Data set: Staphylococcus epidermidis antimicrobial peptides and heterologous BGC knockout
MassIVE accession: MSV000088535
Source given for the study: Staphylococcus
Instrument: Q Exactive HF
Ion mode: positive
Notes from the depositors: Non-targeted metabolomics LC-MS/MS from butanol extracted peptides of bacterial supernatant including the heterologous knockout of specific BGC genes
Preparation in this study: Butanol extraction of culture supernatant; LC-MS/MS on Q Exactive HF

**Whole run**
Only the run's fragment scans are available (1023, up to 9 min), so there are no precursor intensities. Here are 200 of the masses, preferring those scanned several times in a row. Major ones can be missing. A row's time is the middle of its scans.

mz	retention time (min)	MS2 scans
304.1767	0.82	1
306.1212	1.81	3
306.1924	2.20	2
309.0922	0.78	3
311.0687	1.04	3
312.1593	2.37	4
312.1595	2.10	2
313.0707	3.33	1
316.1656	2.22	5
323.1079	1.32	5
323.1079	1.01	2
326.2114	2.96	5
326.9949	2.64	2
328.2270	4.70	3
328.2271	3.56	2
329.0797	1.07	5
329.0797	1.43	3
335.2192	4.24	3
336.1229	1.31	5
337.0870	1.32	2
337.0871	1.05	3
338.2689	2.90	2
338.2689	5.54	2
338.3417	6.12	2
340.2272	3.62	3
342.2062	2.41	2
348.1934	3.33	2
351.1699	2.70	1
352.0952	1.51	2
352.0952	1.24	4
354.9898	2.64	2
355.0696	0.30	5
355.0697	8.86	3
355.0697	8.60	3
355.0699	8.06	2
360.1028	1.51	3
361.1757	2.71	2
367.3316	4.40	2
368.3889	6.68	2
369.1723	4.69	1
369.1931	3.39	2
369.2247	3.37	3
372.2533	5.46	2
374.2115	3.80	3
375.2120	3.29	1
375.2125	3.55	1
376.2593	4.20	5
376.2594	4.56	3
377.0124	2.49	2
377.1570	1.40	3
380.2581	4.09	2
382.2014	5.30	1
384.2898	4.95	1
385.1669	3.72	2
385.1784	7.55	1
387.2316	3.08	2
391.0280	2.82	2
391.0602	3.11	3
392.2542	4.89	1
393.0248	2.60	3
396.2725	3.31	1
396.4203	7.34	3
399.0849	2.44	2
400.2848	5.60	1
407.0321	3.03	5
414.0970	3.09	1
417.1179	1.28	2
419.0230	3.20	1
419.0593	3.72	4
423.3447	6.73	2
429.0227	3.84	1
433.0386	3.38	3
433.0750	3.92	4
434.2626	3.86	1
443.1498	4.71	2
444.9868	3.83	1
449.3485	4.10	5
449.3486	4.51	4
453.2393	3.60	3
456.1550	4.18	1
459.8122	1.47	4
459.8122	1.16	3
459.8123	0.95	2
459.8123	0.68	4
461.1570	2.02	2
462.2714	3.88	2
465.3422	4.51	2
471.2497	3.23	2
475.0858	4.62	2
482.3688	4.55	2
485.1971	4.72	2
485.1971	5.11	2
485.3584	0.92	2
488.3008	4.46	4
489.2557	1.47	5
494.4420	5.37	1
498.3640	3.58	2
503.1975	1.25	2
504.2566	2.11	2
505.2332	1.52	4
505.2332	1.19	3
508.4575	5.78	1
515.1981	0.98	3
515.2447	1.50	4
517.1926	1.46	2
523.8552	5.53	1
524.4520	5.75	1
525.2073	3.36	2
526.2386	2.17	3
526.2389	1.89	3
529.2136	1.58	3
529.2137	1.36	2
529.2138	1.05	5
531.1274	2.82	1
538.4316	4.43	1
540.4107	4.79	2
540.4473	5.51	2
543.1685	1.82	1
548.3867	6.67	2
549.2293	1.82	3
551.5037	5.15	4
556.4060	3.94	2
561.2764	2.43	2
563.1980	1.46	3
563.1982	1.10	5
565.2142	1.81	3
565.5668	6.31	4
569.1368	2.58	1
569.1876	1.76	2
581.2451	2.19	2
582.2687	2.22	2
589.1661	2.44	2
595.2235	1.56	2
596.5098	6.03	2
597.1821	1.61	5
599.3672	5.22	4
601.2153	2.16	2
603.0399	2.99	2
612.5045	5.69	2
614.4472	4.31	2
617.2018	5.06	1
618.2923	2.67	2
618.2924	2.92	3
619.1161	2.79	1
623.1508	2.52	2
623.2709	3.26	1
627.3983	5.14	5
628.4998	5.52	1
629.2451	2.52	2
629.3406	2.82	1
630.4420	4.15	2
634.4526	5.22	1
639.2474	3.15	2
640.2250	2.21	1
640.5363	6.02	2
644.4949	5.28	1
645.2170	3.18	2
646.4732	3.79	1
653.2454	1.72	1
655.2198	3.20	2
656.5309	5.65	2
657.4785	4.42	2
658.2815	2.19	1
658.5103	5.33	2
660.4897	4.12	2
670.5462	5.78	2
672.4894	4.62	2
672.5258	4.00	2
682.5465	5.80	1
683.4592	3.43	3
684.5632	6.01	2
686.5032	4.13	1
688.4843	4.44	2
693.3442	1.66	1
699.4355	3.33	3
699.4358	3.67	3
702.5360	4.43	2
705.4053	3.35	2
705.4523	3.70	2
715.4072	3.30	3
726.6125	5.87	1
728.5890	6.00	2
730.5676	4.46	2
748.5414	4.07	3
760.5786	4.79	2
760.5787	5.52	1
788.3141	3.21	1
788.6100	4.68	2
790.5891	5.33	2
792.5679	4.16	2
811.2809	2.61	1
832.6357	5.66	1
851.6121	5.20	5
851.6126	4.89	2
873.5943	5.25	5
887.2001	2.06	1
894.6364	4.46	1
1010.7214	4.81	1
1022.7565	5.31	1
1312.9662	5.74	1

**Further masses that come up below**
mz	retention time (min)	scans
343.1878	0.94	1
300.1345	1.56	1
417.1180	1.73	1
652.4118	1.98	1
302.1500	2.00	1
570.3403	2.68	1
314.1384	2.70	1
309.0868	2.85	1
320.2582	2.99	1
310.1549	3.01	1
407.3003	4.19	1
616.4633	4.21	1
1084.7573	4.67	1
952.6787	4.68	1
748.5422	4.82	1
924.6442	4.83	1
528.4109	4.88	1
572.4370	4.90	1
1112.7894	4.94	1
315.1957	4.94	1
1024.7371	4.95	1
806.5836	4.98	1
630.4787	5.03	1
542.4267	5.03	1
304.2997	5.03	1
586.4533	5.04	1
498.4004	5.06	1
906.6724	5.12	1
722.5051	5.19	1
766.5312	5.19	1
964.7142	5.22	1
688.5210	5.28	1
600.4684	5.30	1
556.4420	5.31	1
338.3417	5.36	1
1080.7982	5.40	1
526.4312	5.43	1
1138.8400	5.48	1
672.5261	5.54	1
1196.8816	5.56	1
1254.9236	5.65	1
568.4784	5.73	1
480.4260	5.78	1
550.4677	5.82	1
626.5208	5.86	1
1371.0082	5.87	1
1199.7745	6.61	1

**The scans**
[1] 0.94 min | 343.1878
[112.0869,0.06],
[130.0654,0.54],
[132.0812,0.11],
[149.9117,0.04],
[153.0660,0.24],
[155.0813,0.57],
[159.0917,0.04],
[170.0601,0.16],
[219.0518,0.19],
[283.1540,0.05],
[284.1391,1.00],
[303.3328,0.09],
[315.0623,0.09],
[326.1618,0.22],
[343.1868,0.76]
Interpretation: Tentatively NC(N)=NCCCC1NC(=O)C(Cc2c[nH]c3ccccc23)NC1=O or a related isomer (C17H22N6O2, [M+H]+). Class: Indoles and derivatives.
Fragment ions: 112.0869: C5H10N3+; 130.0654: C9H8N+; 132.0812: C9H10N+; 153.0660: C7H9N2O2+; 155.0813: C7H11N2O2+; 170.0601: C11H8NO+; 284.1391: C14H16N6O+•; 326.1618: C17H20N5O2+ (NH3 lost); 343.1868: precursor

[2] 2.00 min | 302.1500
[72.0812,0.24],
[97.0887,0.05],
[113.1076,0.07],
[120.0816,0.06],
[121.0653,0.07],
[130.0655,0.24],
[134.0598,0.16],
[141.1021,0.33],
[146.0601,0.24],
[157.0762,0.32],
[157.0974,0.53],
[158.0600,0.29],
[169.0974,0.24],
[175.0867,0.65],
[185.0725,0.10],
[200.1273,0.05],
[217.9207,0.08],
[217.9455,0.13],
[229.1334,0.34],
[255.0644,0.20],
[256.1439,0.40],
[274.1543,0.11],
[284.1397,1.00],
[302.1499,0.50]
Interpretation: Tentatively CC(C)C1NC(=O)C2CC3(O)c4ccccc4NC3N2C1=O or a related isomer (C16H19N3O3, [M+H]+).
Fragment ions: 72.0812: C4H10N+; 113.1076: C6H13N2+; 120.0816: C8H10N+; 121.0653: C8H9O+; 130.0655: C9H8N+; 134.0598: C8H8NO+; 141.1021: C7H13N2O+; 146.0601: C9H8NO+; 157.0762: C10H9N2+; 157.0974: C7H13N2O2+; 158.0600: C10H8NO+; 169.0974: C8H13N2O2+; 175.0867: C10H11N2O+; 229.1334: C14H17N2O+ (C2H3NO2 lost); 284.1397: C16H18N3O2+ (H2O lost); 302.1499: precursor

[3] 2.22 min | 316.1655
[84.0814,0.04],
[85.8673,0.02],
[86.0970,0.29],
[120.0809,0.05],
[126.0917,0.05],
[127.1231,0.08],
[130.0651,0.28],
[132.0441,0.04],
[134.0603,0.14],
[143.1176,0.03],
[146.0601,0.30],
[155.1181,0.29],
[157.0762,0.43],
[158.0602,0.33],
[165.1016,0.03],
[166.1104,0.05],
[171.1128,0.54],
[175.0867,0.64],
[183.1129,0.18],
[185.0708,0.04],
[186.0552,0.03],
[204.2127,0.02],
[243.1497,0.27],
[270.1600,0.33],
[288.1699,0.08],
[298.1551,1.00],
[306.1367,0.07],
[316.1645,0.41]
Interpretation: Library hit: CC(C)CC1NC(=O)C2CC3(O)c4ccccc4NC3N2C1=O; C17H21N3O3; [M+H]+. Isomers are not excluded. (Organoheterocyclic compounds / Indoles and derivatives).
Fragment ions: 84.0814: C5H10N+; 86.0970: C5H12N+; 120.0809: C8H10N+; 126.0917: C7H12NO+; 127.1231: C7H15N2+; 130.0651: C9H8N+; 132.0441: C8H6NO+; 134.0603: C8H8NO+; 143.1176: C7H15N2O+; 146.0601: C9H8NO+; 155.1181: C8H15N2O+; 157.0762: C10H9N2+; 158.0602: C10H8NO+; 171.1128: C8H15N2O2+; 175.0867: C10H11N2O+; 183.1129: C9H15N2O2+; 185.0708: C11H9N2O+; 243.1497: C15H19N2O+ (C2H3NO2 lost); 270.1600: C16H20N3O+ (CH2O2 lost); 298.1551: C17H20N3O2+ (H2O lost); 316.1645: precursor

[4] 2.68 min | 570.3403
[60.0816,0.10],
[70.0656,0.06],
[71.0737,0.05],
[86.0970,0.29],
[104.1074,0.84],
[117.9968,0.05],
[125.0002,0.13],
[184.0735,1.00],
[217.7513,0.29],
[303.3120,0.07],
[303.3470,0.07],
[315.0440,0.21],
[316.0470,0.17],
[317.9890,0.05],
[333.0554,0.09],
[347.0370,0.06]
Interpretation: Tentatively the lipid LPC 18:1;O3 (C26H52NO10P, [M+H]+).
Fragment ions: 60.0816: C3H10N+; 70.0656: C4H8N+; 86.0970: C5H12N+; 104.1074: C5H14NO+; 125.0002: C2H6O4P+; 184.0735: C5H15NO4P+

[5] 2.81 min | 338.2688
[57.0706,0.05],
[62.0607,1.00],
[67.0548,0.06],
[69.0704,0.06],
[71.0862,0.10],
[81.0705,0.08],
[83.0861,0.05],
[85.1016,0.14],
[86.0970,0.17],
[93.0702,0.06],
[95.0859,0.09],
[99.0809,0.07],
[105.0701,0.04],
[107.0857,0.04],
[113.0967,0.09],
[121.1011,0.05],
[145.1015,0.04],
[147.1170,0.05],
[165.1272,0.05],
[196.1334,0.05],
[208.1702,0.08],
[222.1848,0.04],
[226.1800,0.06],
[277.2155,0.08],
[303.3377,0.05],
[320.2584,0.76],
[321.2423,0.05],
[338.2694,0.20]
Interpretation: Probably NAE 18:3;O, C20H35NO3, as [M+H]+.
Fragment ions: 57.0706: C4H9+; 62.0607: C2H8NO+; 67.0548: C5H7+; 69.0704: C5H9+; 71.0862: C5H11+; 81.0705: C6H9+; 83.0861: C6H11+; 85.1016: C6H13+; 86.0970: C5H12N+; 93.0702: C7H9+; 95.0859: C7H11+; 99.0809: C6H11O+; 105.0701: C8H9+; 107.0857: C8H11+; 113.0967: C7H13O+; 121.1011: C9H13+; 147.1170: C11H15+; 165.1272: C11H17O+; 196.1334: C11H18NO2+; 208.1702: C13H22NO+; 226.1800: C13H24NO2+; 320.2584: C20H34NO2+ (H2O lost); 338.2694: precursor

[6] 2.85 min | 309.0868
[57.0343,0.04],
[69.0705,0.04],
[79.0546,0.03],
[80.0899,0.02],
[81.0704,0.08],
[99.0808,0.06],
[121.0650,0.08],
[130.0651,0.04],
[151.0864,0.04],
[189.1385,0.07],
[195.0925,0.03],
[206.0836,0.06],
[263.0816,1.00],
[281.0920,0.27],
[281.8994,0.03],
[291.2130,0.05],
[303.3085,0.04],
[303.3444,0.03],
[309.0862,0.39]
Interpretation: [M+H]+ of C17H12N2O4, probably Flazin, O=C(O)c1cc2c([nH]c3ccccc32)c(-c2ccc(CO)o2)n1.
Fragment ions: 263.0816: C16H11N2O2+ (CH2O2 lost); 281.0920: C16H13N2O3+ (CO lost); 309.0862: precursor
Candidates for C17H12N2O4 [M+H]+, with the chance of each: Flazin, O=C(O)c1cc2c([nH]c3ccccc32)c(-c2ccc(CO)o2)n1 0.73; not listed 0.27

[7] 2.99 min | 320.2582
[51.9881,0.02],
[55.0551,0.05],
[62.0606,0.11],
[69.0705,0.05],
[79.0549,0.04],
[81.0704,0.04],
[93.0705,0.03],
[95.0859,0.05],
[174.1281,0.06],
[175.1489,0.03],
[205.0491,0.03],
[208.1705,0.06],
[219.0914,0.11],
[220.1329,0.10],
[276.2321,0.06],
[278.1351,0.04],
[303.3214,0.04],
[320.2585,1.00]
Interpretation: Fragments are those of a N-acylethanolamine. Mass fits NAE 18:4, C20H33NO2, as [M+H]+. The chain is known only by its carbons and double bonds.
Fragment ions: 55.0551: C4H7+; 62.0606: C2H8NO+; 69.0705: C5H9+; 79.0549: C6H7+; 81.0704: C6H9+; 93.0705: C7H9+; 95.0859: C7H11+; 174.1281: C12H16N+; 175.1489: C13H19+; 208.1705: C13H22NO+; 220.1329: C13H18NO2+; 276.2321: C18H30NO+ (C2H4O lost); 320.2585: precursor

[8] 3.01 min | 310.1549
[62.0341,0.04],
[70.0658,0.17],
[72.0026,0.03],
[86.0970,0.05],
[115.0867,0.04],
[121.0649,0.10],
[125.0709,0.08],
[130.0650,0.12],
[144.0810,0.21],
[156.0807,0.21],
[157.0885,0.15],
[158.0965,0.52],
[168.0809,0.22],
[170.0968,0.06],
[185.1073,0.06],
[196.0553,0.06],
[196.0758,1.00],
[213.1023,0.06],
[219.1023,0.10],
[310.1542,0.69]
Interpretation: Tentatively CC1c2[nH]c3ccccc3c2CC2C(=O)N3CCCC3C(=O)N21 or a related isomer (C18H19N3O2, [M+H]+). Class: Indoles and derivatives.
Fragment ions: 70.0658: C4H8N+; 86.0970: C5H12N+; 115.0867: C5H11N2O+; 121.0649: C8H9O+; 125.0709: C6H9N2O+; 130.0650: C9H8N+; 144.0810: C10H10N+; 156.0807: C11H10N+; 157.0885: C11H11N+•; 158.0965: C11H12N+; 168.0809: C12H10N+; 170.0968: C12H12N+; 185.1073: C12H13N2+; 196.0758: C13H10NO+; 213.1023: C13H13N2O+ (C5H7NO lost); 310.1542: precursor

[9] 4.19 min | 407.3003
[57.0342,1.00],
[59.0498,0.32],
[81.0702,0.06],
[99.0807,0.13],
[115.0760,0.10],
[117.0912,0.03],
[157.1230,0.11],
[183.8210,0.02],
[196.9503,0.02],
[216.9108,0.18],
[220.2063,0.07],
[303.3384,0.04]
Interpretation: Tentatively C=CCOCC(C)OCC(C)OCC(C)OCC(C)OCC(C)OCC(C)O or a related isomer (C21H42O7, [M+H]+). Class: Organooxygen compounds.
Fragment ions: 57.0342: C3H5O+; 59.0498: C3H7O+; 81.0702: C6H9+; 99.0807: C6H11O+; 115.0760: C6H11O2+; 157.1230: C9H17O2+
Candidates, with the chance of each: C=CCOCC(C)OCC(C)OCC(C)OCC(C)OCC(C)OCC(C)O as [M+H]+ 0.42; PPG (7), CC(O)COC(C)COC(C)COC(C)COC(C)COC(C)COC(C)CO as [M+H-H2O]+ 0.09; not listed 0.49

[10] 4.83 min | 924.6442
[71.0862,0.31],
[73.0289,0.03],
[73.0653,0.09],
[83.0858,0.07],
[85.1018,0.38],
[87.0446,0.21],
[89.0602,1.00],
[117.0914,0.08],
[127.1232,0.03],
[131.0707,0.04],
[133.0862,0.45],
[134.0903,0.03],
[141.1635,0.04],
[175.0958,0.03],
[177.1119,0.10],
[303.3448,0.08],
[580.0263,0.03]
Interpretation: Tentatively CCCCCCCCCCOCCOCCOCCOCCOCCOCCOCCOCCOCCOCCOCCOCCOCCOCCOCCOCCOCCO or a related isomer (C44H90O18, [M+NH4]+).
Fragment ions: 71.0862: C5H11+; 73.0653: C4H9O+; 83.0858: C6H11+; 85.1018: C6H13+; 87.0446: C4H7O2+; 89.0602: C4H9O2+; 117.0914: C6H13O2+; 133.0862: C6H13O3+; 177.1119: C8H17O4+
Candidates for C44H90O18 [M+NH4]+, with the chance of each: CCCCCCCCCCOCCOCCOCCOCCOCCOCCOCCOCCOCCOCCOCCOCCOCCOCCOCCOCCOCCO 0.41; not listed 0.59

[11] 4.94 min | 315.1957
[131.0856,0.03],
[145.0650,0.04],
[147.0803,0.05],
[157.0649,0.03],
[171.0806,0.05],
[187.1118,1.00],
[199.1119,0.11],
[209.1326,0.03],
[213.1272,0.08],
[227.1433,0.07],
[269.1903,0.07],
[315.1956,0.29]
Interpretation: 1,4a-dimethyl-9-oxo-7-propan-2-yl-3,4,10,10a-tetrahydro-2H-phenanthrene-1-carboxylic acid, C20H26O3, [M+H]+, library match (level 2). SMILES CC(C)c1ccc2c(c1)C(=O)CC1C(C)(C(=O)O)CCCC21C.
Fragment ions: 131.0856: C10H11+; 145.0650: C10H9O+; 147.0803: C10H11O+; 171.0806: C12H11O+; 187.1118: C13H15O+; 199.1119: C14H15O+; 209.1326: C16H17+; 213.1272: C15H17O+; 227.1433: C16H19O+ (C4H8O2 lost); 269.1903: C19H25O+ (CH2O2 lost); 315.1956: precursor

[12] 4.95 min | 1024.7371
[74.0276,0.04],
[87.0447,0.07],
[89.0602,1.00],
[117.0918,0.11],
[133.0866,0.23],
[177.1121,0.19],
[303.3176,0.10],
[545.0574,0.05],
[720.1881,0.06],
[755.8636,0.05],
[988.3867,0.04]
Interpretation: Tentatively CCCCCCCCCCCCCCOCCOCCOCCOCCOCCOCCOCCOCCOCCOCCOCCOCCOCCOCCOCCOCCOCCOCCO or a related isomer (C50H102O19, [M+NH4]+).
Fragment ions: 87.0447: C4H7O2+; 89.0602: C4H9O2+; 117.0918: C6H13O2+; 133.0866: C6H13O3+; 177.1121: C8H17O4+
Candidates for C50H102O19 [M+NH4]+, with the chance of each: CCCCCCCCCCCCCCOCCOCCOCCOCCOCCOCCOCCOCCOCCOCCOCCOCCOCCOCCOCCOCCOCCOCCO 0.33; not listed 0.67

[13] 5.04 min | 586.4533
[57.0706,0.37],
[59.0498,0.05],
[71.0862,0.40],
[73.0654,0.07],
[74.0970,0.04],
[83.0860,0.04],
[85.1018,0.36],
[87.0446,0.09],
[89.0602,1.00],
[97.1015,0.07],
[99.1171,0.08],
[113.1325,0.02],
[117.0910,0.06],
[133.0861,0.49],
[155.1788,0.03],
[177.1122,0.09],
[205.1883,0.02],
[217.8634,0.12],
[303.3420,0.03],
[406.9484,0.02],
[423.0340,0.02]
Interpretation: Tentatively CCCCCCCCCCCOCCOCCOCCOCCOCCOCCOCCOCCOCCO or a related isomer (C29H60O10, [M+NH4]+). Class: Organooxygen compounds.
Fragment ions: 57.0706: C4H9+; 59.0498: C3H7O+; 71.0862: C5H11+; 73.0654: C4H9O+; 85.1018: C6H13+; 87.0446: C4H7O2+; 89.0602: C4H9O2+; 97.1015: C7H13+; 99.1171: C7H15+; 117.0910: C6H13O2+; 133.0861: C6H13O3+; 177.1122: C8H17O4+

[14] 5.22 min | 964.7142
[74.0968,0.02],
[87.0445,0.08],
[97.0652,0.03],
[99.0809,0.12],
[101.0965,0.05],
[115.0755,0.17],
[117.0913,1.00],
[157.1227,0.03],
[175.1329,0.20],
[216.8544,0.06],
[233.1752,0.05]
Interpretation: [M+NH4]+ of C48H98O17, probably CC(O)COC(C)COC(C)COC(C)COC(C)COC(C)COC(C)COC(C)COC(C)COC(C)COC(C)COC(C)COC(C)COC(C)COC(C)COC(C)CO. Class: Organooxygen compounds.
Fragment ions: 87.0445: C4H7O2+; 99.0809: C6H11O+; 101.0965: C6H13O+; 115.0755: C6H11O2+; 117.0913: C6H13O2+; 175.1329: C9H19O3+; 233.1752: C12H25O4+
Candidates for C48H98O17 [M+NH4]+, with the chance of each: CC(O)COC(C)COC(C)COC(C)COC(C)COC(C)COC(C)COC(C)COC(C)COC(C)COC(C)COC(C)COC(C)COC(C)COC(C)COC(C)CO 0.75; not listed 0.25

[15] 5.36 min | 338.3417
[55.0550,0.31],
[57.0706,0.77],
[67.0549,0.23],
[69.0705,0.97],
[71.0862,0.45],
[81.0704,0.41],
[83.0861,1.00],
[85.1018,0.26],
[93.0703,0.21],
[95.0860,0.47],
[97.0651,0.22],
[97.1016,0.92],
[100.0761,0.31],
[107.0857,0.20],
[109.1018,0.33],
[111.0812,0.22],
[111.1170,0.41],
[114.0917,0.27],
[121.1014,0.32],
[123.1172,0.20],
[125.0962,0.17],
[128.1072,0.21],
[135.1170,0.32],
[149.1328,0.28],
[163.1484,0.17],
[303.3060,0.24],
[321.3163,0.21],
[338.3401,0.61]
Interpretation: FA 22:1 amide, C22H43NO, [M+H]+ (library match). Double-bond position and branching are not determined.
Fragment ions: 55.0550: C4H7+; 57.0706: C4H9+; 67.0549: C5H7+; 69.0705: C5H9+; 71.0862: C5H11+; 81.0704: C6H9+; 83.0861: C6H11+; 85.1018: C6H13+; 93.0703: C7H9+; 95.0860: C7H11+; 97.0651: C6H9O+; 97.1016: C7H13+; 100.0761: C5H10NO+; 107.0857: C8H11+; 109.1018: C8H13+; 111.0812: C7H11O+; 111.1170: C8H15+; 114.0917: C6H12NO+; 121.1014: C9H13+; 123.1172: C9H15+; 125.0962: C8H13O+; 128.1072: C7H14NO+; 135.1170: C10H15+; 149.1328: C11H17+; 163.1484: C12H19+; 303.3060: C22H39+ (H2O + NH3 lost); 321.3163: C22H41O+ (NH3 lost); 338.3401: precursor

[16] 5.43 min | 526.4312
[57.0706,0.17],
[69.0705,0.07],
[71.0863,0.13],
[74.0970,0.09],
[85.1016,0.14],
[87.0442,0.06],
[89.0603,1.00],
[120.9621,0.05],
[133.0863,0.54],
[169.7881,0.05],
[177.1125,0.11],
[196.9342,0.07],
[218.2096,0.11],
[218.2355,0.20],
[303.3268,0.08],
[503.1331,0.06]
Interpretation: Tentatively CCCCCCCCCCCCCOCCOCCOCCOCCOCCOCCOCCO or a related isomer (C27H56O8, [M+NH4]+). Class: Organooxygen compounds.
Fragment ions: 57.0706: C4H9+; 69.0705: C5H9+; 71.0863: C5H11+; 85.1016: C6H13+; 87.0442: C4H7O2+

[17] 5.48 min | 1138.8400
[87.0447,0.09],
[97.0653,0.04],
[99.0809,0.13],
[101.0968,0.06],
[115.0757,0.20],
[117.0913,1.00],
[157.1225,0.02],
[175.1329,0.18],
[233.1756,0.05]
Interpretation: [M+NH4]+ of C57H116O20; best candidate, uncertain: CC(O)COC(C)COC(C)COC(C)COC(C)COC(C)COC(C)COC(C)COC(C)COC(C)COC(C)COC(C)COC(C)COC(C)COC(C)COC(C)COC(C)COC(C)COC(C)CO.
Fragment ions: 87.0447: C4H7O2+; 97.0653: C6H9O+; 99.0809: C6H11O+; 101.0968: C6H13O+; 115.0757: C6H11O2+; 117.0913: C6H13O2+; 175.1329: C9H19O3+; 233.1756: C12H25O4+
Candidates for C57H116O20 [M+NH4]+, with the chance of each: CC(O)COC(C)COC(C)COC(C)COC(C)COC(C)COC(C)COC(C)COC(C)COC(C)COC(C)COC(C)COC(C)COC(C)COC(C)COC(C)COC(C)COC(C)COC(C)CO 0.62; not listed 0.38

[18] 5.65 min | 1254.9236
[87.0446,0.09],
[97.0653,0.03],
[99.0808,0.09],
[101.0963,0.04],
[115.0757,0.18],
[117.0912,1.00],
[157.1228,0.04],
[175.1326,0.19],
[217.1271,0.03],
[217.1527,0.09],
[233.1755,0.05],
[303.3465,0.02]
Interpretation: [M+NH4]+ of C63H128O22, probably CC(O)COC(C)COC(C)COC(C)COC(C)COC(C)COC(C)COC(C)COC(C)COC(C)COC(C)COC(C)COC(C)COC(C)COC(C)COC(C)COC(C)COC(C)COC(C)COC(C)COC(C)CO.
Fragment ions: 87.0446: C4H7O2+; 99.0808: C6H11O+; 115.0757: C6H11O2+; 117.0912: C6H13O2+; 157.1228: C9H17O2+; 175.1326: C9H19O3+; 233.1755: C12H25O4+
Candidates for C63H128O22 [M+NH4]+, with the chance of each: CC(O)COC(C)COC(C)COC(C)COC(C)COC(C)COC(C)COC(C)COC(C)COC(C)COC(C)COC(C)COC(C)COC(C)COC(C)COC(C)COC(C)COC(C)COC(C)COC(C)COC(C)CO 0.76; not listed 0.24

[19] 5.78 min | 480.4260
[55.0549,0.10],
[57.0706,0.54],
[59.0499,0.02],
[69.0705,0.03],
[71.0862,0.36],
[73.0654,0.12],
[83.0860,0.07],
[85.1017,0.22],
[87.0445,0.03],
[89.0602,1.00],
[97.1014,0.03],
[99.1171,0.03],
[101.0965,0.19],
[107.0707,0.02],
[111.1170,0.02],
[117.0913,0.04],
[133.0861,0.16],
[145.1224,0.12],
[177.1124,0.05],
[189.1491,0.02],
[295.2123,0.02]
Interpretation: Tentatively CCCCCCCCCCCCOCCOCCOCCOCCOCCOCCCC or a related isomer (C26H54O6, [M+NH4]+). Class: Organooxygen compounds.
Fragment ions: 55.0549: C4H7+; 57.0706: C4H9+; 71.0862: C5H11+; 73.0654: C4H9O+; 83.0860: C6H11+; 85.1017: C6H13+; 101.0965: C6H13O+; 117.0913: C6H13O2+; 145.1224: C8H17O2+

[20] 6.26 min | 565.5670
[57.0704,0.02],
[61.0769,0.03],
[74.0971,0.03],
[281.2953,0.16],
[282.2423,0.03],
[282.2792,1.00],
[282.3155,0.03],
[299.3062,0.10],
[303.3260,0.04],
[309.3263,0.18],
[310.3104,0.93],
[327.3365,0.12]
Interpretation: Likely N-[2-(hexadecanoylamino)ethyl]octadecanamide, CCCCCCCCCCCCCCCCCC(=O)NCCNC(=O)CCCCCCCCCCCCCCC or a close isomer (C36H72N2O2, [M+H]+). Class: Fatty Acyls.
Fragment ions: 281.2953: C18H37N2+; 282.2792: C18H36NO+; 299.3062: C18H39N2O+; 309.3263: C20H41N2+; 310.3104: C20H40NO+

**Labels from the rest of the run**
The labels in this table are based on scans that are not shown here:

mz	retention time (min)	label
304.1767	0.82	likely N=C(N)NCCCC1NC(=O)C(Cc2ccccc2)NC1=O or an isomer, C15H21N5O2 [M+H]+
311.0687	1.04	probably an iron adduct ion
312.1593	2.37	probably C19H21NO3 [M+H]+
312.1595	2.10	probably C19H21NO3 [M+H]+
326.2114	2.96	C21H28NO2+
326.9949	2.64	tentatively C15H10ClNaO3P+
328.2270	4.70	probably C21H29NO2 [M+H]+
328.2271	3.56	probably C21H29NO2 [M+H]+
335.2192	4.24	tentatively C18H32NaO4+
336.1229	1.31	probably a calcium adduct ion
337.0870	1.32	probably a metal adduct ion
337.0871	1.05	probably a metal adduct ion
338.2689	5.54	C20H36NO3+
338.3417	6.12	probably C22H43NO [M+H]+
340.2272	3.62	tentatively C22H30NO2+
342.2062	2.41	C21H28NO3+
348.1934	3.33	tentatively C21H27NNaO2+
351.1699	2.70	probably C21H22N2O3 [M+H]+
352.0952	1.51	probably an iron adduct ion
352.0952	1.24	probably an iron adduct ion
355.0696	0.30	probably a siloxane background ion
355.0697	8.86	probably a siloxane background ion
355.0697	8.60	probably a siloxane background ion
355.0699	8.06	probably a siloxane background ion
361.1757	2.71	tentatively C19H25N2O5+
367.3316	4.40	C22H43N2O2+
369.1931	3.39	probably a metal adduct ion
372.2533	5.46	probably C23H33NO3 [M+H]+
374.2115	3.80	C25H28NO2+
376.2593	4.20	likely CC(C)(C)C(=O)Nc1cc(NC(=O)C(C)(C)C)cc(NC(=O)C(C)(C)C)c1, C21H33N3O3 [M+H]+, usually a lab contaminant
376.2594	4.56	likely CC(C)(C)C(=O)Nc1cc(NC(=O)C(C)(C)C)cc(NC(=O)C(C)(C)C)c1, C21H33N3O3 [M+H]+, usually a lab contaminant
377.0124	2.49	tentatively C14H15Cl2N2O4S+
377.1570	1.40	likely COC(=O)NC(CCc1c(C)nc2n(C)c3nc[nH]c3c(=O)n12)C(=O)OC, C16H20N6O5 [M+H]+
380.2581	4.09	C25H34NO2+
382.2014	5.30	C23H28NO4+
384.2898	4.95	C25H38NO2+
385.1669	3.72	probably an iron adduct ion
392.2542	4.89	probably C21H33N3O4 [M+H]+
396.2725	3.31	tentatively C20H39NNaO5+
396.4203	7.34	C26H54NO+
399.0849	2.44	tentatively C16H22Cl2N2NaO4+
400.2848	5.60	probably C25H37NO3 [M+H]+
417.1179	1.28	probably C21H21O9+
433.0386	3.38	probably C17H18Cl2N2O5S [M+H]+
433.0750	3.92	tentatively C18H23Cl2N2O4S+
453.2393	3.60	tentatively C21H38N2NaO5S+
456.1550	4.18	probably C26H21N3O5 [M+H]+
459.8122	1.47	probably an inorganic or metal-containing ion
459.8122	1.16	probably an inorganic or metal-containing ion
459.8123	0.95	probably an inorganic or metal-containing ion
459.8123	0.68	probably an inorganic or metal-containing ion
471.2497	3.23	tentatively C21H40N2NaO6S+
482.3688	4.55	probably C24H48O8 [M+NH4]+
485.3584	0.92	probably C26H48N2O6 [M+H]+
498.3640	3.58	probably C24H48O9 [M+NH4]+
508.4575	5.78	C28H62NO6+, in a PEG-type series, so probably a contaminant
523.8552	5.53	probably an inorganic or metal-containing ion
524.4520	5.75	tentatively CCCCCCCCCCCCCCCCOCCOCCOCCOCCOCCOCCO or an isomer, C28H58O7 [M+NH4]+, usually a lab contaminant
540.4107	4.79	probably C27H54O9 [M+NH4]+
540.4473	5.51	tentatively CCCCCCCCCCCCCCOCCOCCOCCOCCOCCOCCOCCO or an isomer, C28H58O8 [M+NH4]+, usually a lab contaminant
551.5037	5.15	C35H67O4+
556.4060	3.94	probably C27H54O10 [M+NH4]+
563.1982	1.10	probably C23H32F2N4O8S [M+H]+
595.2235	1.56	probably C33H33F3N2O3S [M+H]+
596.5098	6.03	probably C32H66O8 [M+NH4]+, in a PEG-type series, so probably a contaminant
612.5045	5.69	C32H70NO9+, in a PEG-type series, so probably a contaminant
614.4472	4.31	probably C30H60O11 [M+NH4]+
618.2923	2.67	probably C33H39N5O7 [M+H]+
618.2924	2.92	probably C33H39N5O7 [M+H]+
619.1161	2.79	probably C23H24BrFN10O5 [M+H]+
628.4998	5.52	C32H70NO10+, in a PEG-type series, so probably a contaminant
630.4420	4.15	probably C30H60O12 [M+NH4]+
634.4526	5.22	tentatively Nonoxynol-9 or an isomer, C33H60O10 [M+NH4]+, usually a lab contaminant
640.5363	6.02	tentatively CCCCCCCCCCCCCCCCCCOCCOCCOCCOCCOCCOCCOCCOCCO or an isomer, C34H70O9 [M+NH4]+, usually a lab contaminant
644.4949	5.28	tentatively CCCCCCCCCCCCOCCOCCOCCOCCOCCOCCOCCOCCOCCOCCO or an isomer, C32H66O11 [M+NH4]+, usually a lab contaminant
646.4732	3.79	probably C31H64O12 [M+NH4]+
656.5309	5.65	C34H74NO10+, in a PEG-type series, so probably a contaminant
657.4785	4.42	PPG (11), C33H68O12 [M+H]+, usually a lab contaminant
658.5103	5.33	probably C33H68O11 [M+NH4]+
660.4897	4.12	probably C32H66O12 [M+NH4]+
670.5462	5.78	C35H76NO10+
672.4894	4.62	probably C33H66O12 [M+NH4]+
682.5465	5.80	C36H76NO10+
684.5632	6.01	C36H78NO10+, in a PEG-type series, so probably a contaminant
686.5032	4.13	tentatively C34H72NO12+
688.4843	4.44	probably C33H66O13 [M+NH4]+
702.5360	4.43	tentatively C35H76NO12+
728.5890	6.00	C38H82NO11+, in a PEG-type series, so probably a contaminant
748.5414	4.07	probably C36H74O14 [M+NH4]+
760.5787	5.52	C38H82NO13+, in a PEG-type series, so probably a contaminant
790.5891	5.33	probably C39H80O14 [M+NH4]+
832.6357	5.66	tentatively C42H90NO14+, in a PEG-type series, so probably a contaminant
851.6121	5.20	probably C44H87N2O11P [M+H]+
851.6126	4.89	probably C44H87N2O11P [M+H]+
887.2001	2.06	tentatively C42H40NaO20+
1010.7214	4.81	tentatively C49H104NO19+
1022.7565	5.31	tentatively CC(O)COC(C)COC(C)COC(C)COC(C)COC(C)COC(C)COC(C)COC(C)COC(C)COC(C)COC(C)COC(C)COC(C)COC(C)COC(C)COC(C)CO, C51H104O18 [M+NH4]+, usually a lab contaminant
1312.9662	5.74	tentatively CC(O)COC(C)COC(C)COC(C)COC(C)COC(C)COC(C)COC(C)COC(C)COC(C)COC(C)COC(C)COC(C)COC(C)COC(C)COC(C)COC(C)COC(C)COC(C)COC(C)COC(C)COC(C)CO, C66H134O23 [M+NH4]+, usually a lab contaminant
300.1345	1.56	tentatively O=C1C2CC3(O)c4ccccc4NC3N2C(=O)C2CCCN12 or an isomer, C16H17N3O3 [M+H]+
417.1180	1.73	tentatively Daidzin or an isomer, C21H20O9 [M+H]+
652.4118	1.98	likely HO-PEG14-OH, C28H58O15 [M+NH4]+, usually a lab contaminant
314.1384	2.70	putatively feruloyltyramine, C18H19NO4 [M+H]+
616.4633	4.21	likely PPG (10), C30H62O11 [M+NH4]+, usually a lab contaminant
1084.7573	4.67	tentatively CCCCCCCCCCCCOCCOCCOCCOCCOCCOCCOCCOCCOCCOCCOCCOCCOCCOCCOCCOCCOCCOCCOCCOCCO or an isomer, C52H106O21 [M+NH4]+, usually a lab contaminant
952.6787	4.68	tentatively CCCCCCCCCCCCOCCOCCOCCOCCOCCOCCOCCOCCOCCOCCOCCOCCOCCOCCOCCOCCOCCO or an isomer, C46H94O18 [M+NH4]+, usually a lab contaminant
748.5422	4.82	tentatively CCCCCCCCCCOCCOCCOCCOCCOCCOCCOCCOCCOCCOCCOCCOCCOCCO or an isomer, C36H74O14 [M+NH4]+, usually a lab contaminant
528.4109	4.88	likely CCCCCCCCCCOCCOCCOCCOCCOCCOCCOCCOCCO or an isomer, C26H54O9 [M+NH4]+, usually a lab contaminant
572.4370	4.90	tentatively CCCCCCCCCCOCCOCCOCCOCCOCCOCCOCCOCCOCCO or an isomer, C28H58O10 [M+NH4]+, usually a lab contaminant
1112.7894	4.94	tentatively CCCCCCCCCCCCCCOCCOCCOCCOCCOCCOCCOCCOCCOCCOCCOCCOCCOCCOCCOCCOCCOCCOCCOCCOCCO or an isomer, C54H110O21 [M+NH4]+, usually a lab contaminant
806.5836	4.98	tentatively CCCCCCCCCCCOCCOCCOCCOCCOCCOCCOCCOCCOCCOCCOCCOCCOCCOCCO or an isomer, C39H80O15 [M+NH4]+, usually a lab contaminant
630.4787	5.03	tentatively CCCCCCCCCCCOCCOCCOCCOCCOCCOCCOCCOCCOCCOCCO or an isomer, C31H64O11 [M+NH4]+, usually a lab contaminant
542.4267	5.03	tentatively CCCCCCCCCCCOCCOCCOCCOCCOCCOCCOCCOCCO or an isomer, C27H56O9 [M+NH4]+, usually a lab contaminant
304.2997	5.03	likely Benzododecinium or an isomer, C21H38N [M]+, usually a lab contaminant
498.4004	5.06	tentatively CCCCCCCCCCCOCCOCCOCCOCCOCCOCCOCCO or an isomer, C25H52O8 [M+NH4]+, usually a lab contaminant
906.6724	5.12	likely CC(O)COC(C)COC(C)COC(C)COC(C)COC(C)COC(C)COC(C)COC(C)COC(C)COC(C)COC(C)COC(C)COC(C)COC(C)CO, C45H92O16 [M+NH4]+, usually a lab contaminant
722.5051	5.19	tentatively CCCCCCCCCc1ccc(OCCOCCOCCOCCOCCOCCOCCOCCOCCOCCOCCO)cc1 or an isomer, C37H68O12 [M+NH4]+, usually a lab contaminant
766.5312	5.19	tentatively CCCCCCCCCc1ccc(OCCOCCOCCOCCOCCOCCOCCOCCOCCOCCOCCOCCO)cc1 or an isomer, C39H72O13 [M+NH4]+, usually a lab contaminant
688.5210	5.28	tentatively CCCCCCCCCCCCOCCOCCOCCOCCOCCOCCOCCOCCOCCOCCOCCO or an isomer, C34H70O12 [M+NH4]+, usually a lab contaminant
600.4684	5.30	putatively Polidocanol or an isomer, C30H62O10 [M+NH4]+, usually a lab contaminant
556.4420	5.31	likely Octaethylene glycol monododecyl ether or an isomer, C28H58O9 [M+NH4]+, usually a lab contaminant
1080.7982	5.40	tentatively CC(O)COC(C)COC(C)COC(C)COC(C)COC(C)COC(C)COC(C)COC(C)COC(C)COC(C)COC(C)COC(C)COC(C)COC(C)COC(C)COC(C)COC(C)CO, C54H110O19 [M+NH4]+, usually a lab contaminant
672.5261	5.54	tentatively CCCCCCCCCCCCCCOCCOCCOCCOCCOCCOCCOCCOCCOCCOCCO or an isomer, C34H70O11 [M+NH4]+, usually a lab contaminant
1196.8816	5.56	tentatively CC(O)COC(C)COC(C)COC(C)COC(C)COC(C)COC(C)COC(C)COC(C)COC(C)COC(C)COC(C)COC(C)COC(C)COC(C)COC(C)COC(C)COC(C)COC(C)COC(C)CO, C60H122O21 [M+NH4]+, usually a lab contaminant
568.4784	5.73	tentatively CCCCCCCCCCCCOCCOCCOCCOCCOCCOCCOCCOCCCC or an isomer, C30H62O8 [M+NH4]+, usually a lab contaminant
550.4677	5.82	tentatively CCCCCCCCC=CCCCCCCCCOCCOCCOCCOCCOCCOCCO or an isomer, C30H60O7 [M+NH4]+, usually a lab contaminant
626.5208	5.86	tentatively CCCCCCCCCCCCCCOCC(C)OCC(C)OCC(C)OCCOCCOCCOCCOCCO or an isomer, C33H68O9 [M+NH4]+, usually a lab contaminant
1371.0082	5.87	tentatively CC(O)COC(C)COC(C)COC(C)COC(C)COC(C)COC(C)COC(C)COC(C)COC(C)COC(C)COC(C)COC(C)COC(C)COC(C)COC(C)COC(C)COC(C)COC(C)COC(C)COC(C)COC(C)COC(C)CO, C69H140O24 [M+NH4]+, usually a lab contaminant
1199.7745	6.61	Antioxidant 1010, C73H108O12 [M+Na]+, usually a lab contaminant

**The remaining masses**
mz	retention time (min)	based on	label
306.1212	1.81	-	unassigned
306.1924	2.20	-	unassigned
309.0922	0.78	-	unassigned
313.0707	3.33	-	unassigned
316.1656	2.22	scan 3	putatively CC(C)CC1NC(=O)C2CC3(O)c4ccccc4NC3N2C1=O or an isomer, C17H21N3O3 [M+H]+
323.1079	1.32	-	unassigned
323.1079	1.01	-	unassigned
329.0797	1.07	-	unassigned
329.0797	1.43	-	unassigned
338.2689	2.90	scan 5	likely NAE 18:3;O, C20H35NO3 [M+H]+
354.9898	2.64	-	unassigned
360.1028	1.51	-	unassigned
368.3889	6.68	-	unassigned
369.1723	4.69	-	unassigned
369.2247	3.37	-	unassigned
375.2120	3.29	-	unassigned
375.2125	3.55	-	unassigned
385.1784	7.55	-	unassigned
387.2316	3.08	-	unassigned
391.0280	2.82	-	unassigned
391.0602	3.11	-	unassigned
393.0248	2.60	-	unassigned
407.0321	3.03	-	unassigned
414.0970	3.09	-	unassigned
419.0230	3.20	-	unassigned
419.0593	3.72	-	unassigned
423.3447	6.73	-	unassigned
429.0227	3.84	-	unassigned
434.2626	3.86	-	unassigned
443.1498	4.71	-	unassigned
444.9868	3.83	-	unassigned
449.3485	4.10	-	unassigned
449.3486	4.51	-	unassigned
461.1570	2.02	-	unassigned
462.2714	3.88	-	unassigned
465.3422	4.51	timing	probably [M+H]+ of the molecule that gives 482.3688 (C24H48O8)
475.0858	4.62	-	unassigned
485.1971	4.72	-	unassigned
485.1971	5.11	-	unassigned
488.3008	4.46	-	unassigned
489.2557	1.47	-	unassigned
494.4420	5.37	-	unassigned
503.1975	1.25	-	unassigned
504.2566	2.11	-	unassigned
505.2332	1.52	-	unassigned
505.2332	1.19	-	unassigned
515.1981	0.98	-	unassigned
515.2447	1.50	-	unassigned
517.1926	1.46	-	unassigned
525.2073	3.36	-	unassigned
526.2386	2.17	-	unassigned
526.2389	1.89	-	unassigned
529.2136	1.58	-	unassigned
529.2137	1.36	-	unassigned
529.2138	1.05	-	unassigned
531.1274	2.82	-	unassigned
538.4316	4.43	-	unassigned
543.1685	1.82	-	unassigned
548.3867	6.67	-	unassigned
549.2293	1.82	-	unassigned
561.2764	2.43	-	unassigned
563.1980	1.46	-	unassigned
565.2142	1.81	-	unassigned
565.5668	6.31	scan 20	likely N-[2-(hexadecanoylamino)ethyl]octadecanamide or an isomer, C36H72N2O2 [M+H]+, usually a lab contaminant
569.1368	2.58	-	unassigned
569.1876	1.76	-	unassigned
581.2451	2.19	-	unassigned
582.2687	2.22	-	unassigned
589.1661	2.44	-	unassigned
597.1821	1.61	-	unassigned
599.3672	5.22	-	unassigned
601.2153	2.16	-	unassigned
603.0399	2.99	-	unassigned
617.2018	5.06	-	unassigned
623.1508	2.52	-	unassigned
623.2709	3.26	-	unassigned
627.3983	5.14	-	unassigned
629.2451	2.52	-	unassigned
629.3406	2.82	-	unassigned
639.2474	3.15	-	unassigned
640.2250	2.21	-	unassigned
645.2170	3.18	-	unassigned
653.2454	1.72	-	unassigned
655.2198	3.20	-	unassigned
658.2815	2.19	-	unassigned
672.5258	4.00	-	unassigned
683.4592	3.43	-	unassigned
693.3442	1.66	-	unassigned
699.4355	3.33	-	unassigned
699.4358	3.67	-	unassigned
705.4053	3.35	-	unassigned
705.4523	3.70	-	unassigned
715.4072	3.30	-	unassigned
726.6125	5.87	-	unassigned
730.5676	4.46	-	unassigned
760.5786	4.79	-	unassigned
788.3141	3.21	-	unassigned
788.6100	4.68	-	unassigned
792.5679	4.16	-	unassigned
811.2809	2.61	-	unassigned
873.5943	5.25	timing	probably [M+Na]+ of the molecule that gives 851.6121 (C44H87N2O11P)
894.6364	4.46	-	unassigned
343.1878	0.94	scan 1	tentatively NC(N)=NCCCC1NC(=O)C(Cc2c[nH]c3ccccc23)NC1=O or an isomer, C17H22N6O2 [M+H]+
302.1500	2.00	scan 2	tentatively CC(C)C1NC(=O)C2CC3(O)c4ccccc4NC3N2C1=O or an isomer, C16H19N3O3 [M+H]+
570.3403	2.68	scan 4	tentatively LPC 18:1;O3, C26H52NO10P [M+H]+
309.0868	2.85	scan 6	likely Flazin, C17H12N2O4 [M+H]+
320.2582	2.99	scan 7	NAE 18:4, C20H33NO2 [M+H]+
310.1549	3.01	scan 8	tentatively CC1c2[nH]c3ccccc3c2CC2C(=O)N3CCCC3C(=O)N21 or an isomer, C18H19N3O2 [M+H]+
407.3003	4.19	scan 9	tentatively C=CCOCC(C)OCC(C)OCC(C)OCC(C)OCC(C)OCC(C)O or an isomer, C21H42O7 [M+H]+, usually a lab contaminant
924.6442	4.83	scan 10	tentatively CCCCCCCCCCOCCOCCOCCOCCOCCOCCOCCOCCOCCOCCOCCOCCOCCOCCOCCOCCOCCO or an isomer, C44H90O18 [M+NH4]+, usually a lab contaminant
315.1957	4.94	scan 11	putatively 1,4a-dimethyl-9-oxo-7-propan-2-yl-3,4,10,10a-tetrahydro-2H-phenanthrene-1-carboxylic acid, C20H26O3 [M+H]+
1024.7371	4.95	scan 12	tentatively CCCCCCCCCCCCCCOCCOCCOCCOCCOCCOCCOCCOCCOCCOCCOCCOCCOCCOCCOCCOCCOCCOCCO or an isomer, C50H102O19 [M+NH4]+, usually a lab contaminant
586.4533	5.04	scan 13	tentatively CCCCCCCCCCCOCCOCCOCCOCCOCCOCCOCCOCCOCCO or an isomer, C29H60O10 [M+NH4]+, usually a lab contaminant
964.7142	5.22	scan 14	likely CC(O)COC(C)COC(C)COC(C)COC(C)COC(C)COC(C)COC(C)COC(C)COC(C)COC(C)COC(C)COC(C)COC(C)COC(C)COC(C)CO, C48H98O17 [M+NH4]+, usually a lab contaminant
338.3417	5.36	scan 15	putatively FA 22:1 amide, C22H43NO [M+H]+, usually a lab contaminant
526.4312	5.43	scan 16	tentatively CCCCCCCCCCCCCOCCOCCOCCOCCOCCOCCOCCO or an isomer, C27H56O8 [M+NH4]+, usually a lab contaminant
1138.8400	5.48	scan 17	tentatively CC(O)COC(C)COC(C)COC(C)COC(C)COC(C)COC(C)COC(C)COC(C)COC(C)COC(C)COC(C)COC(C)COC(C)COC(C)COC(C)COC(C)COC(C)COC(C)CO, C57H116O20 [M+NH4]+, usually a lab contaminant
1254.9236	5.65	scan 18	likely CC(O)COC(C)COC(C)COC(C)COC(C)COC(C)COC(C)COC(C)COC(C)COC(C)COC(C)COC(C)COC(C)COC(C)COC(C)COC(C)COC(C)COC(C)COC(C)COC(C)COC(C)CO, C63H128O22 [M+NH4]+, usually a lab contaminant
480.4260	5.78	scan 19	tentatively CCCCCCCCCCCCOCCOCCOCCOCCOCCOCCCC or an isomer, C26H54O6 [M+NH4]+, usually a lab contaminant

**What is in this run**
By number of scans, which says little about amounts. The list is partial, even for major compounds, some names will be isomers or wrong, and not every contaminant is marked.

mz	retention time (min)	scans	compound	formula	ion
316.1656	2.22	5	putatively CC(C)CC1NC(=O)C2CC3(O)c4ccccc4NC3N2C1=O or an isomer	C17H21N3O3	[M+H]+
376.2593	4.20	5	likely CC(C)(C)C(=O)Nc1cc(NC(=O)C(C)(C)C)cc(NC(=O)C(C)(C)C)c1, usually a lab contaminant	C21H33N3O3	[M+H]+
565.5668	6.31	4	likely N-[2-(hexadecanoylamino)ethyl]octadecanamide or an isomer, usually a lab contaminant	C36H72N2O2	[M+H]+
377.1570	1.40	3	likely COC(=O)NC(CCc1c(C)nc2n(C)c3nc[nH]c3c(=O)n12)C(=O)OC	C16H20N6O5	[M+H]+
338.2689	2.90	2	likely NAE 18:3;O	C20H35NO3	[M+H]+
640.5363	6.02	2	tentatively CCCCCCCCCCCCCCCCCCOCCOCCOCCOCCOCCOCCOCCOCCO or an isomer, usually a lab contaminant	C34H70O9	[M+NH4]+
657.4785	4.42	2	PPG (11), usually a lab contaminant	C33H68O12	[M+H]+
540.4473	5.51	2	tentatively CCCCCCCCCCCCCCOCCOCCOCCOCCOCCOCCOCCO or an isomer, usually a lab contaminant	C28H58O8	[M+NH4]+
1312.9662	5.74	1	tentatively CC(O)COC(C)COC(C)COC(C)COC(C)COC(C)COC(C)COC(C)COC(C)COC(C)COC(C)COC(C)COC(C)COC(C)COC(C)COC(C)COC(C)COC(C)COC(C)COC(C)COC(C)COC(C)CO, usually a lab contaminant	C66H134O23	[M+NH4]+
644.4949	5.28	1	tentatively CCCCCCCCCCCCOCCOCCOCCOCCOCCOCCOCCOCCOCCOCCO or an isomer, usually a lab contaminant	C32H66O11	[M+NH4]+
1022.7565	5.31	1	tentatively CC(O)COC(C)COC(C)COC(C)COC(C)COC(C)COC(C)COC(C)COC(C)COC(C)COC(C)COC(C)COC(C)COC(C)COC(C)COC(C)COC(C)CO, usually a lab contaminant	C51H104O18	[M+NH4]+
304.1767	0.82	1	likely N=C(N)NCCCC1NC(=O)C(Cc2ccccc2)NC1=O or an isomer	C15H21N5O2	[M+H]+
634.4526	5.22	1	tentatively Nonoxynol-9 or an isomer, usually a lab contaminant	C33H60O10	[M+NH4]+
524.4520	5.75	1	tentatively CCCCCCCCCCCCCCCCOCCOCCOCCOCCOCCOCCO or an isomer, usually a lab contaminant	C28H58O7	[M+NH4]+
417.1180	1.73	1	tentatively Daidzin or an isomer	C21H20O9	[M+H]+
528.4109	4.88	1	likely CCCCCCCCCCOCCOCCOCCOCCOCCOCCOCCOCCO or an isomer, usually a lab contaminant	C26H54O9	[M+NH4]+
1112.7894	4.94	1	tentatively CCCCCCCCCCCCCCOCCOCCOCCOCCOCCOCCOCCOCCOCCOCCOCCOCCOCCOCCOCCOCCOCCOCCOCCOCCO or an isomer, usually a lab contaminant	C54H110O21	[M+NH4]+
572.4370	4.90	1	tentatively CCCCCCCCCCOCCOCCOCCOCCOCCOCCOCCOCCOCCO or an isomer, usually a lab contaminant	C28H58O10	[M+NH4]+
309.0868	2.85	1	likely Flazin	C17H12N2O4	[M+H]+
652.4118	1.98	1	likely HO-PEG14-OH, usually a lab contaminant	C28H58O15	[M+NH4]+
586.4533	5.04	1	tentatively CCCCCCCCCCCOCCOCCOCCOCCOCCOCCOCCOCCOCCO or an isomer, usually a lab contaminant	C29H60O10	[M+NH4]+
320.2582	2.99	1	NAE 18:4	C20H33NO2	[M+H]+
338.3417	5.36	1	putatively FA 22:1 amide, usually a lab contaminant	C22H43NO	[M+H]+
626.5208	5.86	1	tentatively CCCCCCCCCCCCCCOCC(C)OCC(C)OCC(C)OCCOCCOCCOCCOCCO or an isomer, usually a lab contaminant	C33H68O9	[M+NH4]+
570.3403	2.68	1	tentatively LPC 18:1;O3	C26H52NO10P	[M+H]+
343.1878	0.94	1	tentatively NC(N)=NCCCC1NC(=O)C(Cc2c[nH]c3ccccc23)NC1=O or an isomer	C17H22N6O2	[M+H]+
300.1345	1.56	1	tentatively O=C1C2CC3(O)c4ccccc4NC3N2C(=O)C2CCCN12 or an isomer	C16H17N3O3	[M+H]+
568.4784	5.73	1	tentatively CCCCCCCCCCCCOCCOCCOCCOCCOCCOCCOCCOCCCC or an isomer, usually a lab contaminant	C30H62O8	[M+NH4]+
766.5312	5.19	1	tentatively CCCCCCCCCc1ccc(OCCOCCOCCOCCOCCOCCOCCOCCOCCOCCOCCOCCO)cc1 or an isomer, usually a lab contaminant	C39H72O13	[M+NH4]+
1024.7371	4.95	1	tentatively CCCCCCCCCCCCCCOCCOCCOCCOCCOCCOCCOCCOCCOCCOCCOCCOCCOCCOCCOCCOCCOCCOCCO or an isomer, usually a lab contaminant	C50H102O19	[M+NH4]+
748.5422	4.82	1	tentatively CCCCCCCCCCOCCOCCOCCOCCOCCOCCOCCOCCOCCOCCOCCOCCOCCO or an isomer, usually a lab contaminant	C36H74O14	[M+NH4]+
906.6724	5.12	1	likely CC(O)COC(C)COC(C)COC(C)COC(C)COC(C)COC(C)COC(C)COC(C)COC(C)COC(C)COC(C)COC(C)COC(C)COC(C)CO, usually a lab contaminant	C45H92O16	[M+NH4]+
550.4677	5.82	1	tentatively CCCCCCCCC=CCCCCCCCCOCCOCCOCCOCCOCCOCCO or an isomer, usually a lab contaminant	C30H60O7	[M+NH4]+
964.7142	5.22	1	likely CC(O)COC(C)COC(C)COC(C)COC(C)COC(C)COC(C)COC(C)COC(C)COC(C)COC(C)COC(C)COC(C)COC(C)COC(C)COC(C)CO, usually a lab contaminant	C48H98O17	[M+NH4]+
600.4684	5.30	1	putatively Polidocanol or an isomer, usually a lab contaminant	C30H62O10	[M+NH4]+
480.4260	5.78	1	tentatively CCCCCCCCCCCCOCCOCCOCCOCCOCCOCCCC or an isomer, usually a lab contaminant	C26H54O6	[M+NH4]+
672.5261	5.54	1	tentatively CCCCCCCCCCCCCCOCCOCCOCCOCCOCCOCCOCCOCCOCCOCCO or an isomer, usually a lab contaminant	C34H70O11	[M+NH4]+
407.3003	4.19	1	tentatively C=CCOCC(C)OCC(C)OCC(C)OCC(C)OCC(C)OCC(C)O or an isomer, usually a lab contaminant	C21H42O7	[M+H]+
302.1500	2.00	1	tentatively CC(C)C1NC(=O)C2CC3(O)c4ccccc4NC3N2C1=O or an isomer	C16H19N3O3	[M+H]+
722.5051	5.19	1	tentatively CCCCCCCCCc1ccc(OCCOCCOCCOCCOCCOCCOCCOCCOCCOCCOCCO)cc1 or an isomer, usually a lab contaminant	C37H68O12	[M+NH4]+
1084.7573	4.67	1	tentatively CCCCCCCCCCCCOCCOCCOCCOCCOCCOCCOCCOCCOCCOCCOCCOCCOCCOCCOCCOCCOCCOCCOCCOCCO or an isomer, usually a lab contaminant	C52H106O21	[M+NH4]+
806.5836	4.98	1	tentatively CCCCCCCCCCCOCCOCCOCCOCCOCCOCCOCCOCCOCCOCCOCCOCCOCCOCCO or an isomer, usually a lab contaminant	C39H80O15	[M+NH4]+
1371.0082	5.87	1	tentatively CC(O)COC(C)COC(C)COC(C)COC(C)COC(C)COC(C)COC(C)COC(C)COC(C)COC(C)COC(C)COC(C)COC(C)COC(C)COC(C)COC(C)COC(C)COC(C)COC(C)COC(C)COC(C)COC(C)CO, usually a lab contaminant	C69H140O24	[M+NH4]+
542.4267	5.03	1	tentatively CCCCCCCCCCCOCCOCCOCCOCCOCCOCCOCCOCCO or an isomer, usually a lab contaminant	C27H56O9	[M+NH4]+
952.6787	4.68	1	tentatively CCCCCCCCCCCCOCCOCCOCCOCCOCCOCCOCCOCCOCCOCCOCCOCCOCCOCCOCCOCCOCCO or an isomer, usually a lab contaminant	C46H94O18	[M+NH4]+
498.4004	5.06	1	tentatively CCCCCCCCCCCOCCOCCOCCOCCOCCOCCOCCO or an isomer, usually a lab contaminant	C25H52O8	[M+NH4]+
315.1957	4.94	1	putatively 1,4a-dimethyl-9-oxo-7-propan-2-yl-3,4,10,10a-tetrahydro-2H-phenanthrene-1-carboxylic acid	C20H26O3	[M+H]+
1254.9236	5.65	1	likely CC(O)COC(C)COC(C)COC(C)COC(C)COC(C)COC(C)COC(C)COC(C)COC(C)COC(C)COC(C)COC(C)COC(C)COC(C)COC(C)COC(C)COC(C)COC(C)COC(C)COC(C)CO, usually a lab contaminant	C63H128O22	[M+NH4]+
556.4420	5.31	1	likely Octaethylene glycol monododecyl ether or an isomer, usually a lab contaminant	C28H58O9	[M+NH4]+
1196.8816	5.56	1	tentatively CC(O)COC(C)COC(C)COC(C)COC(C)COC(C)COC(C)COC(C)COC(C)COC(C)COC(C)COC(C)COC(C)COC(C)COC(C)COC(C)COC(C)COC(C)COC(C)COC(C)CO, usually a lab contaminant	C60H122O21	[M+NH4]+
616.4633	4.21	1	likely PPG (10), usually a lab contaminant	C30H62O11	[M+NH4]+
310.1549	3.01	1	tentatively CC1c2[nH]c3ccccc3c2CC2C(=O)N3CCCC3C(=O)N21 or an isomer	C18H19N3O2	[M+H]+
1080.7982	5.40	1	tentatively CC(O)COC(C)COC(C)COC(C)COC(C)COC(C)COC(C)COC(C)COC(C)COC(C)COC(C)COC(C)COC(C)COC(C)COC(C)COC(C)COC(C)COC(C)CO, usually a lab contaminant	C54H110O19	[M+NH4]+
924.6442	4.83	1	tentatively CCCCCCCCCCOCCOCCOCCOCCOCCOCCOCCOCCOCCOCCOCCOCCOCCOCCOCCOCCOCCO or an isomer, usually a lab contaminant	C44H90O18	[M+NH4]+
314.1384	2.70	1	putatively feruloyltyramine	C18H19NO4	[M+H]+
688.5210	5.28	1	tentatively CCCCCCCCCCCCOCCOCCOCCOCCOCCOCCOCCOCCOCCOCCOCCO or an isomer, usually a lab contaminant	C34H70O12	[M+NH4]+
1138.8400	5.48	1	tentatively CC(O)COC(C)COC(C)COC(C)COC(C)COC(C)COC(C)COC(C)COC(C)COC(C)COC(C)COC(C)COC(C)COC(C)COC(C)COC(C)COC(C)COC(C)COC(C)CO, usually a lab contaminant	C57H116O20	[M+NH4]+
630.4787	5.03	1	tentatively CCCCCCCCCCCOCCOCCOCCOCCOCCOCCOCCOCCOCCOCCO or an isomer, usually a lab contaminant	C31H64O11	[M+NH4]+
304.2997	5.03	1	likely Benzododecinium or an isomer, usually a lab contaminant	C21H38N	[M]+
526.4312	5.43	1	tentatively CCCCCCCCCCCCCOCCOCCOCCOCCOCCOCCOCCO or an isomer, usually a lab contaminant	C27H56O8	[M+NH4]+
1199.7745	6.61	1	Antioxidant 1010, usually a lab contaminant	C73H108O12	[M+Na]+